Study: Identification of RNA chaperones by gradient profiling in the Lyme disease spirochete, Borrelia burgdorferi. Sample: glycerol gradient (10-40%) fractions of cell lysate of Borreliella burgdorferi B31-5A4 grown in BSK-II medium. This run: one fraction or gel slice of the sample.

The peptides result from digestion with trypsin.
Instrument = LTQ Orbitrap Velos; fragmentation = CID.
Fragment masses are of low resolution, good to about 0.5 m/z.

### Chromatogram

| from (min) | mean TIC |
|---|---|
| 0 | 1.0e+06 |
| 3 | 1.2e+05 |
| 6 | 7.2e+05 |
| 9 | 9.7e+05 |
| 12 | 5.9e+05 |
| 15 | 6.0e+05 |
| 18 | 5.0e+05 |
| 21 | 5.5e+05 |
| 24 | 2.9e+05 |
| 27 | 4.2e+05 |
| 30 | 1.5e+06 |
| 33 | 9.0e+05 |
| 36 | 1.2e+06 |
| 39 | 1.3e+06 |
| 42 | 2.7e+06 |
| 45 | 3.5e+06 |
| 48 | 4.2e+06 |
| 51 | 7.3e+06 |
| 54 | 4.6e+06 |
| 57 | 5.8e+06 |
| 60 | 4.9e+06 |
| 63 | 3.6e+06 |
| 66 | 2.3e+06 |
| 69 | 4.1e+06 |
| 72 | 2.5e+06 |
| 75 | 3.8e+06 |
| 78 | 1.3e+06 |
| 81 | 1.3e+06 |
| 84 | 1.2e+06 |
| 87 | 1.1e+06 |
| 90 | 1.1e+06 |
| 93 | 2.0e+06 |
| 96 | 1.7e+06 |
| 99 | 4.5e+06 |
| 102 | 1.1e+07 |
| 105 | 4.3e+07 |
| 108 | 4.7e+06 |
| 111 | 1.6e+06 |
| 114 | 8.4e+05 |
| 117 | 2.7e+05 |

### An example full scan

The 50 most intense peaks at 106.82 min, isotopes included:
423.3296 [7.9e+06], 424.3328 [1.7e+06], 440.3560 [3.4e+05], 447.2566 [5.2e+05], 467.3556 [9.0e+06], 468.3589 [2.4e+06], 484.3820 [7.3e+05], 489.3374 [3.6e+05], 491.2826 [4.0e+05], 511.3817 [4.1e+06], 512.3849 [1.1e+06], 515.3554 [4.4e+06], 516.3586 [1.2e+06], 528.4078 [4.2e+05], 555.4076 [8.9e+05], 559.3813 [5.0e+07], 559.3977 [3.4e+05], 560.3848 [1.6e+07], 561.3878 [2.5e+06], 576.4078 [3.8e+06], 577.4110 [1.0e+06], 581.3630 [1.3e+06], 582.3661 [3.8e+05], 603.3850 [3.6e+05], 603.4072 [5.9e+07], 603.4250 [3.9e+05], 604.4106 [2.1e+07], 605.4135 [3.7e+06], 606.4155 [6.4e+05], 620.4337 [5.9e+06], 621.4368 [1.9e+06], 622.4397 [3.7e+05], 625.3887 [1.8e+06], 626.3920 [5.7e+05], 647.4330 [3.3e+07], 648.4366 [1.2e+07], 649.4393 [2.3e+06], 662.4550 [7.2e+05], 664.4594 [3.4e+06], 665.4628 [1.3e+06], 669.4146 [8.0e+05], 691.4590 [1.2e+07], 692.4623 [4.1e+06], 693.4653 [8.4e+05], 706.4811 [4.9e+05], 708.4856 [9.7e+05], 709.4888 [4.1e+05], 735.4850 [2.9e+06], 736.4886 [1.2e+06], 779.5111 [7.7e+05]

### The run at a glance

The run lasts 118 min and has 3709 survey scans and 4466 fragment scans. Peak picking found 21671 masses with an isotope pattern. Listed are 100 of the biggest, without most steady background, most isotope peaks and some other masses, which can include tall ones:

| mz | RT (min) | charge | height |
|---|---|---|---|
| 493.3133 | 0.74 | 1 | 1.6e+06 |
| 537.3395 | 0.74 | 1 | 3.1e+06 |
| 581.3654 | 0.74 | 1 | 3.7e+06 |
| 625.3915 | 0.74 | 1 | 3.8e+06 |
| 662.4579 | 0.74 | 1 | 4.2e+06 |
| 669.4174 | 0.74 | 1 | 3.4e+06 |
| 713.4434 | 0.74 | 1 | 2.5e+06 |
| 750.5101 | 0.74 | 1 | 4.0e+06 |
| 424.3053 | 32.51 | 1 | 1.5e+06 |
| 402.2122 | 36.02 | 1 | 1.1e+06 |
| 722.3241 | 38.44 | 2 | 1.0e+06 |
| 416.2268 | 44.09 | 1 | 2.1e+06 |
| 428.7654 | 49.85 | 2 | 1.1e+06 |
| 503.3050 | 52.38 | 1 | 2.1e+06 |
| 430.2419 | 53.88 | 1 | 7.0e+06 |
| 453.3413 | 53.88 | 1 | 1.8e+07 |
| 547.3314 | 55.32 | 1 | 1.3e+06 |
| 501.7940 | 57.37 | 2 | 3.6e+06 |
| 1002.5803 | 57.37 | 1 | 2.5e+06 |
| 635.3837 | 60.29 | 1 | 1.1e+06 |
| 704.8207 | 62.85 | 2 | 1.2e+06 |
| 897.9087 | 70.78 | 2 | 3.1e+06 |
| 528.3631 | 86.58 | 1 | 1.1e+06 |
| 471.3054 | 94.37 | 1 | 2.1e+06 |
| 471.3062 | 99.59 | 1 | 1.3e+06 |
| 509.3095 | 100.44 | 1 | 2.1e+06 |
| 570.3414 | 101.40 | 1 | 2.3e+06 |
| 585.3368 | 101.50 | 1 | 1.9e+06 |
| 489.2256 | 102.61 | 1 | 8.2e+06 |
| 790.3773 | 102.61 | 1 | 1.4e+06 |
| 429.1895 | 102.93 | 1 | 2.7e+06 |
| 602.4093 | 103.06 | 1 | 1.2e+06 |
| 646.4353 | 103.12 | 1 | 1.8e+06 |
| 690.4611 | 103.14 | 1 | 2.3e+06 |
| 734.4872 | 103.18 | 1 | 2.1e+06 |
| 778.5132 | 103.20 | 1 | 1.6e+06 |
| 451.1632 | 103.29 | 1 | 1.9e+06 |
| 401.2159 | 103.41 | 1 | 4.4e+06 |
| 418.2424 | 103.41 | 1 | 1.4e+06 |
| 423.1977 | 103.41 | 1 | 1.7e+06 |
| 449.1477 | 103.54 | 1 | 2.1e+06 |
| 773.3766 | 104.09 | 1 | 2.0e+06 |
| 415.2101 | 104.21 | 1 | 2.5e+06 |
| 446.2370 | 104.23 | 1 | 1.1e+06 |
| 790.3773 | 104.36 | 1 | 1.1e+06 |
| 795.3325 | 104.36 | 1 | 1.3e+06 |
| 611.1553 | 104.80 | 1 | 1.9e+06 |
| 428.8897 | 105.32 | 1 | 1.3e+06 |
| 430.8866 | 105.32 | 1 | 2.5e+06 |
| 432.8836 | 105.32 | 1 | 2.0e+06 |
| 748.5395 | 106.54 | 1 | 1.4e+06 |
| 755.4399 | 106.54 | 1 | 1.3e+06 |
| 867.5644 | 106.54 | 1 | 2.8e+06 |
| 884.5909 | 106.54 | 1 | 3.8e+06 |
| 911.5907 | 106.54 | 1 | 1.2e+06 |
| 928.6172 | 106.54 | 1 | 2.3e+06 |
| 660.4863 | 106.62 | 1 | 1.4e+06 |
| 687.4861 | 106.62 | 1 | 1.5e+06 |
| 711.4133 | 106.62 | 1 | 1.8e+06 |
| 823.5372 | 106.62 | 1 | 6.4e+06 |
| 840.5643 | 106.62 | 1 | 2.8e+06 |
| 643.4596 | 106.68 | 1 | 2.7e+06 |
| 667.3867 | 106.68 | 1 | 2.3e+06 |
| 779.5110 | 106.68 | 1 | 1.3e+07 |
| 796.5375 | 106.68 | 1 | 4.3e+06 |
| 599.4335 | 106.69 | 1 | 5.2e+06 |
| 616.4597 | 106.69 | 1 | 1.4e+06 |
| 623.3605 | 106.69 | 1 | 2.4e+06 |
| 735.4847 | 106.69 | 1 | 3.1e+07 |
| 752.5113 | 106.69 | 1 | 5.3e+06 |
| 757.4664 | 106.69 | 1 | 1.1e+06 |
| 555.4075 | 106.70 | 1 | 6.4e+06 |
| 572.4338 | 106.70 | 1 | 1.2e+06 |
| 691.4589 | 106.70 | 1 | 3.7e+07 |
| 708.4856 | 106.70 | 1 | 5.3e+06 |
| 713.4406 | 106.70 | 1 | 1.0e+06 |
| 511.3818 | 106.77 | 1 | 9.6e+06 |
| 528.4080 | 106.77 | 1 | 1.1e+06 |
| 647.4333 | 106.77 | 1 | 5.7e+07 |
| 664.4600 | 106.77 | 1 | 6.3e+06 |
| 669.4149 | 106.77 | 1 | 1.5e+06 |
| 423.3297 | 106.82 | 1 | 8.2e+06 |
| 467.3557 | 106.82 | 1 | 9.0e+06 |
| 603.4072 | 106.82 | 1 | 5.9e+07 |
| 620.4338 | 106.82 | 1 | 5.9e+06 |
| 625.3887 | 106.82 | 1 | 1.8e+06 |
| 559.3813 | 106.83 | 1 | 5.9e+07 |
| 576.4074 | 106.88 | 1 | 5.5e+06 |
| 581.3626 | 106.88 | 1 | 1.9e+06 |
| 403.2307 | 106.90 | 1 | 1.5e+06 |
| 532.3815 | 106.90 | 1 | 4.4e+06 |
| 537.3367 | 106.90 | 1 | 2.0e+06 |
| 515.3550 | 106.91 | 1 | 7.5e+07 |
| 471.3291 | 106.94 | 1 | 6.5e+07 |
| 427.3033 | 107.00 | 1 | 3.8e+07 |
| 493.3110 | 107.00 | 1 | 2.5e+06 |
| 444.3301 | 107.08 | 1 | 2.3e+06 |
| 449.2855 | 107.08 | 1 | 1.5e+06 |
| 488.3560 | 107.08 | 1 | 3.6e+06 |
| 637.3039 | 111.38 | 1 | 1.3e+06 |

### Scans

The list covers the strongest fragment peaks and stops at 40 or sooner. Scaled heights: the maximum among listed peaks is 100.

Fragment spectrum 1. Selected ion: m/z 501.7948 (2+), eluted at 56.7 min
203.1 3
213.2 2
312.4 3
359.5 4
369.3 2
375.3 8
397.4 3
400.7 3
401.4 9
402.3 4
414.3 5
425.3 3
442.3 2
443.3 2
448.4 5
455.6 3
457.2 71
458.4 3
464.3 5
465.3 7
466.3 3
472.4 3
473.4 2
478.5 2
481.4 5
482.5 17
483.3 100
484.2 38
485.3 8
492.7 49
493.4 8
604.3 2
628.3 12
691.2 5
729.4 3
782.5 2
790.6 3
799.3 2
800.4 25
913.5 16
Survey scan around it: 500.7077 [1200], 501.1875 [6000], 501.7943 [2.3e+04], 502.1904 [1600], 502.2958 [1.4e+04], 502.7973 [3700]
Suggested sequence: LVVSTQTALA 0.99
From: Albumin (ALB, P02769, Bos taurus), a common contaminant
Fragment annotation: y2 203.1; b2 213.2; y4 375.3; a5 472.4; precursor-H2O++ 492.7; b6 628.3; y7 691.2; b7 729.4; b8-H2O 782.5; b8 800.4; b9 913.5

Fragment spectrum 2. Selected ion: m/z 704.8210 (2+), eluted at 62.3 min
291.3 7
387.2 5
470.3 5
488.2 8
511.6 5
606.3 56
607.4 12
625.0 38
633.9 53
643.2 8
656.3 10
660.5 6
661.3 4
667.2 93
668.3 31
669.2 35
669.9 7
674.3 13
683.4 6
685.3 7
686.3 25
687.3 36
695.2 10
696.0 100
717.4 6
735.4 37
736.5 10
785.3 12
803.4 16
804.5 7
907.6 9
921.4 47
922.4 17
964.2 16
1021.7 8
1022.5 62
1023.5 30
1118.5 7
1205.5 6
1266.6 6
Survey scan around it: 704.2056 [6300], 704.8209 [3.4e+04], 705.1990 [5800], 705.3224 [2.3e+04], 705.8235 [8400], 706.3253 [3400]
Suggested sequence: AADETWEPFASGK 0.99
From: Transthyretin (TTR, O46375, Bos taurus), a common contaminant
Fragment annotation: y3 291.3; b4 387.2; b5-H2O 470.3; b5 488.2; y9++ 511.6; y6 606.3; y6 13C 607.4; y11-H2O++ 625.0; y11++ 633.9; b6-H2O 656.3; y12-H2O++ 660.5; y12++ 669.2; b6 674.3; precursor-H2O++ 696.0; y7-H2O 717.4; y7 735.4; y7 13C 736.5; b7-H2O 785.3; b7 803.4; b7 13C 804.5; y8 921.4; y8 13C 922.4; y9 1022.5; y9 13C 1023.5; b10 1118.5; b11 1205.5; y11 1266.6

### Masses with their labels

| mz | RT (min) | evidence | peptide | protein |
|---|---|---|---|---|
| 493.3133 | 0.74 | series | likely a PEG-type polymer or detergent, in a series with steps of C2H4O | - |
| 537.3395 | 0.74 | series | likely a PEG-type polymer or detergent, in a series with steps of C2H4O | - |
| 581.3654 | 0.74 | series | likely a PEG-type polymer or detergent, in a series with steps of C2H4O | - |
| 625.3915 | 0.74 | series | likely a PEG-type polymer or detergent, in a series with steps of C2H4O | - |
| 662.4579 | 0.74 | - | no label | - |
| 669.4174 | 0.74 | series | likely a PEG-type polymer or detergent, in a series with steps of C2H4O | - |
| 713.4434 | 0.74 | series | likely a PEG-type polymer or detergent, in a series with steps of C2H4O | - |
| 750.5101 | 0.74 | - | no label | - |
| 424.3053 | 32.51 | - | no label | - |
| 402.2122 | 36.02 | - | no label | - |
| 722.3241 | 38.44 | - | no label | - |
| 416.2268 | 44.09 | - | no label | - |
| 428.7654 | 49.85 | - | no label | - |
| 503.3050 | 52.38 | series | likely a PEG-type polymer or detergent, in a series with steps of C2H4O | - |
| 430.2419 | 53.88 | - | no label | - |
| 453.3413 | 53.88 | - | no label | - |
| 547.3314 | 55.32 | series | likely a PEG-type polymer or detergent, in a series with steps of C2H4O | - |
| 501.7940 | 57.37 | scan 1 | LVVSTQTALA | ALB of Bos taurus, a contaminant |
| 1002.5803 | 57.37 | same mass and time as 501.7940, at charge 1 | LVVSTQTALA | ALB of Bos taurus, a contaminant |
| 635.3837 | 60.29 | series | likely a PEG-type polymer or detergent, in a series with steps of C2H4O | - |
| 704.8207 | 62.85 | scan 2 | AADETWEPFASGK | TTR of Bos taurus, a contaminant |
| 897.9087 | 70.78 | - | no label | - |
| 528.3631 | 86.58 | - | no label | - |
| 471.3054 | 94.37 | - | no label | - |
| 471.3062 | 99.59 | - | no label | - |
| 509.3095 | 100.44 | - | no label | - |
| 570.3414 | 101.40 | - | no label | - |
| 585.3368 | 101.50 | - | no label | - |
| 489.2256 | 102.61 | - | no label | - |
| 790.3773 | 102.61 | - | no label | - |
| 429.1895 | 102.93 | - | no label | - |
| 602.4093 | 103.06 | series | likely a PEG-type polymer or detergent, in a series with steps of C2H4O | - |
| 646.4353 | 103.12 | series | likely a PEG-type polymer or detergent, in a series with steps of C2H4O | - |
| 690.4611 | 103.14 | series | likely a PEG-type polymer or detergent, in a series with steps of C2H4O | - |
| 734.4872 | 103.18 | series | likely a PEG-type polymer or detergent, in a series with steps of C2H4O | - |
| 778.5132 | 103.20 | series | likely a PEG-type polymer or detergent, in a series with steps of C2H4O | - |
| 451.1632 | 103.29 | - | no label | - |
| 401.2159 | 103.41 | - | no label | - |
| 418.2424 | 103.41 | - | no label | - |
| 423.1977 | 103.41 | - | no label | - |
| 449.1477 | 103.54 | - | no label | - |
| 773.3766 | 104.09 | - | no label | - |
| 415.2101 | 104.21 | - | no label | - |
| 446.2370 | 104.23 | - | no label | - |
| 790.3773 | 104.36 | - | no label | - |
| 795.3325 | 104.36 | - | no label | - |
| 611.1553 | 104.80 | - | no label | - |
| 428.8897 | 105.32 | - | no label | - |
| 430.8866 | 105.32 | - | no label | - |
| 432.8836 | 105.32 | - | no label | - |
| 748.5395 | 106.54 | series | likely a PEG-type polymer or detergent, in a series with steps of C2H4O | - |
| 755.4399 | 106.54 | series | likely a PEG-type polymer or detergent, in a series with steps of C2H4O | - |
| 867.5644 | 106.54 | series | likely a PEG-type polymer or detergent, in a series with steps of C2H4O | - |
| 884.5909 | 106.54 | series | likely a PEG-type polymer or detergent, in a series with steps of C2H4O | - |
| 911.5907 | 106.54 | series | likely a PEG-type polymer or detergent, in a series with steps of C2H4O | - |
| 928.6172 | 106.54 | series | likely a PEG-type polymer or detergent, in a series with steps of C2H4O | - |
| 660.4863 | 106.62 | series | likely a PEG-type polymer or detergent, in a series with steps of C2H4O | - |
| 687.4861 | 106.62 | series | likely a PEG-type polymer or detergent, in a series with steps of C2H4O | - |
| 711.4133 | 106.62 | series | likely a PEG-type polymer or detergent, in a series with steps of C2H4O | - |
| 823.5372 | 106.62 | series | likely a PEG-type polymer or detergent, in a series with steps of C2H4O | - |
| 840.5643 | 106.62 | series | likely a PEG-type polymer or detergent, in a series with steps of C2H4O | - |
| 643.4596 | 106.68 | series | likely a PEG-type polymer or detergent, in a series with steps of C2H4O | - |
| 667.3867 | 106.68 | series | likely a PEG-type polymer or detergent, in a series with steps of C2H4O | - |
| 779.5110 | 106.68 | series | likely a PEG-type polymer or detergent, in a series with steps of C2H4O | - |
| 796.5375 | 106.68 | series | likely a PEG-type polymer or detergent, in a series with steps of C2H4O | - |
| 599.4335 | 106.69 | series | likely a PEG-type polymer or detergent, in a series with steps of C2H4O | - |
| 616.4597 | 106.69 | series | likely a PEG-type polymer or detergent, in a series with steps of C2H4O | - |
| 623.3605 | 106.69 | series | likely a PEG-type polymer or detergent, in a series with steps of C2H4O | - |
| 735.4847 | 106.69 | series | likely a PEG-type polymer or detergent, in a series with steps of C2H4O | - |
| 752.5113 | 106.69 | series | likely a PEG-type polymer or detergent, in a series with steps of C2H4O | - |
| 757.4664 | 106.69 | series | likely a PEG-type polymer or detergent, in a series with steps of C2H4O | - |
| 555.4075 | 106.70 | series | likely a PEG-type polymer or detergent, in a series with steps of C2H4O | - |
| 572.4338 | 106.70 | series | likely a PEG-type polymer or detergent, in a series with steps of C2H4O | - |
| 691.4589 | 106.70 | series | likely a PEG-type polymer or detergent, in a series with steps of C2H4O | - |
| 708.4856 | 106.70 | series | likely a PEG-type polymer or detergent, in a series with steps of C2H4O | - |
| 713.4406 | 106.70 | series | likely a PEG-type polymer or detergent, in a series with steps of C2H4O | - |
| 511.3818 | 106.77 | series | likely a PEG-type polymer or detergent, in a series with steps of C2H4O | - |
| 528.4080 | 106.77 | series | likely a PEG-type polymer or detergent, in a series with steps of C2H4O | - |
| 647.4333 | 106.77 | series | likely a PEG-type polymer or detergent, in a series with steps of C2H4O | - |
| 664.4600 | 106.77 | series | likely a PEG-type polymer or detergent, in a series with steps of C2H4O | - |
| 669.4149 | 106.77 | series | likely a PEG-type polymer or detergent, in a series with steps of C2H4O | - |
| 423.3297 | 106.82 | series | likely a PEG-type polymer or detergent, in a series with steps of C2H4O | - |
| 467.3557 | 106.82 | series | likely a PEG-type polymer or detergent, in a series with steps of C2H4O | - |
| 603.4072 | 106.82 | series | likely a PEG-type polymer or detergent, in a series with steps of C2H4O | - |
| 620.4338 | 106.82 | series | likely a PEG-type polymer or detergent, in a series with steps of C2H4O | - |
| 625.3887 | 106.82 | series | likely a PEG-type polymer or detergent, in a series with steps of C2H4O | - |
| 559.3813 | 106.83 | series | likely a PEG-type polymer or detergent, in a series with steps of C2H4O | - |
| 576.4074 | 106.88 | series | likely a PEG-type polymer or detergent, in a series with steps of C2H4O | - |
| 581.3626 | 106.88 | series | likely a PEG-type polymer or detergent, in a series with steps of C2H4O | - |
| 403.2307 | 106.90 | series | likely a PEG-type polymer or detergent, in a series with steps of C2H4O | - |
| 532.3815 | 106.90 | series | likely a PEG-type polymer or detergent, in a series with steps of C2H4O | - |
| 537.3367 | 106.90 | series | likely a PEG-type polymer or detergent, in a series with steps of C2H4O | - |
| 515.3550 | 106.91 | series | likely a PEG-type polymer or detergent, in a series with steps of C2H4O | - |
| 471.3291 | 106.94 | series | likely a PEG-type polymer or detergent, in a series with steps of C2H4O | - |
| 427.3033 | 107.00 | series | likely a PEG-type polymer or detergent, in a series with steps of C2H4O | - |
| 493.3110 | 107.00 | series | likely a PEG-type polymer or detergent, in a series with steps of C2H4O | - |
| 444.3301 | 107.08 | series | likely a PEG-type polymer or detergent, in a series with steps of C2H4O | - |
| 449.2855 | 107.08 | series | likely a PEG-type polymer or detergent, in a series with steps of C2H4O | - |
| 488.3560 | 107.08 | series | likely a PEG-type polymer or detergent, in a series with steps of C2H4O | - |
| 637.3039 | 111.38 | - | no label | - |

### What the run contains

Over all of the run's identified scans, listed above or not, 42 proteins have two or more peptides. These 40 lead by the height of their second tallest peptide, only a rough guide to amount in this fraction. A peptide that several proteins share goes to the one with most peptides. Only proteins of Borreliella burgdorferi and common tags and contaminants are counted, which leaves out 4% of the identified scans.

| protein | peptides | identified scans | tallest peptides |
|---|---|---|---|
| Albumin (ALB, P02769, Bos taurus), a common contaminant | 148 | 249 | 3.6e+06 2.0e+06 1.7e+06 |
| Co-chaperonin GroES (groES, O51683) | 8 | 11 | 4.5e+05 3.8e+05 2.1e+05 |
| Outer surface protein A (ospA, P0CL66) | 34 | 53 | 3.8e+05 2.4e+05 2.2e+05 |
| Glyceraldehyde-3-phosphate dehydrogenase (gap, P46795) | 36 | 53 | 3.8e+05 1.5e+05 1.4e+05 |
| Transthyretin (TTR, O46375, Bos taurus), a common contaminant | 12 | 21 | 1.2e+06 1.2e+05 6.4e+04 |
| Chaperone protein DnaK (dnaK, P0C922) | 31 | 53 | 1.1e+05 8.6e+04 8.6e+04 |
| Flagellar filament 41 kDa core protein (fla, P11089) | 12 | 18 | 1.1e+05 6.3e+04 3.2e+04 |
| Pyruvate kinase (pyk, O51323) | 10 | 12 | 6.2e+04 6.0e+04 4.7e+04 |
| Keratin, type II cytoskeletal 1 (KRT1, P04264, Homo sapiens), a common contaminant | 14 | 16 | 8.7e+04 5.3e+04 3.3e+04 |
| Single-stranded DNA-binding protein (ssb, O51141) | 4 | 6 | 5.4e+04 5.2e+04 0 |
| RNA-binding protein KhpA (khpA, O51639) | 8 | 10 | 4.5e+04 4.2e+04 3.8e+04 |
| Enolase (eno, O51312) | 12 | 19 | 4.1e+04 3.5e+04 2.8e+04 |
| Keratin, type I cytoskeletal 10 (KRT10, P13645, Homo sapiens), a common contaminant | 9 | 11 | 4.0e+04 3.3e+04 1.7e+04 |
| Protein GrpE (grpE, P28609) | 7 | 9 | 4.4e+04 2.4e+04 1.5e+04 |
| Albumin (ALB, P02768, Homo sapiens), a common contaminant | 2 | 2 | 1.4e+05 2.4e+04 |
| Putative outer membrane protein BBA03 (BB_A03, Q44849) | 2 | 5 | 2.4e+04 2.3e+04 |
| Basic membrane protein (BB_0108, O51135) | 5 | 5 | 6.7e+04 2.2e+04 7700 |
| Neutrophil activating protein A (NapA) (napA, O51633) | 4 | 5 | 4.5e+04 2.2e+04 1.8e+04 |
| Keratin, type I cytoskeletal 9 (KRT9, P35527, Homo sapiens), a common contaminant | 6 | 7 | 2.2e+04 2.1e+04 1.5e+04 |
| Chemotaxis response regulator (BB_0570, O51517) | 4 | 5 | 2.2e+04 1.6e+04 1.4e+04 |
| Antithrombin-III (SERPINC1, P41361, Bos taurus), a common contaminant | 6 | 10 | 2.0e+04 1.5e+04 8300 |
| Outer surface protein D (OspD) (ospD, H7C7Q2) | 5 | 5 | 1.5e+04 1.3e+04 7300 |
| Alpha-1-antiproteinase (SERPINA1, P34955, Bos taurus), a common contaminant | 3 | 3 | 2.7e+04 1.3e+04 7300 |
| C4-type zinc ribbon domain-containing protein (BB_0713, O51655) | 6 | 7 | 1.3e+04 1.0e+04 9500 |
| Trypsin (P00761, Sus scrofa), a common contaminant | 3 | 4 | 2.1e+06 9700 7000 |
| Keratin, type II cytoskeletal 2 epidermal (KRT2, P35908, Homo sapiens), a common contaminant | 4 | 4 | 1.6e+04 9600 9600 |
| Elongation factor Tu (tuf, P50062) | 7 | 8 | 8900 7700 6100 |
| Large ribosomal subunit protein bL12 (rplL, O51351) | 3 | 6 | 8.9e+04 6300 6200 |
| SIMPL domain-containing protein (BB_K13, O50817) | 3 | 3 | 2.1e+04 6200 5700 |
| Transcriptional/translational repressor BpuR (bpuR, O51076) | 3 | 3 | 6600 6100 6100 |
| DNA gyrase subunit A (gyrA, O51396) | 3 | 3 | 8100 5400 3400 |
| Ribosome-recycling factor (frr, O51147) | 3 | 3 | 8100 5400 4800 |
| Thioredoxin (trxA, O51088) | 2 | 2 | 1.6e+04 5300 |
| Outer surface protein B (ospB, P17739) | 2 | 2 | 1.8e+04 5200 |
| DNA-directed RNA polymerase subunit beta' (rpoC, O51349) | 5 | 5 | 6400 4700 3500 |
| Keratin, type II cytoskeletal 5 (KRT5, P13647, Homo sapiens), a common contaminant | 2 | 2 | 6600 4100 |
| KTSC domain-containing protein (BbuZS7_0551, A0A0H3C1V9) | 3 | 3 | 3.7e+04 3900 3300 |
| Phosphocarrier protein HPr (ptsH, O51507) | 4 | 4 | 7600 3500 1900 |
| Chaperonin GroEL (groEL, P0C923) | 2 | 2 | 4200 2300 |
| Fructose-bisphosphate aldolase (fba, O51401) | 2 | 2 | 7700 2100 |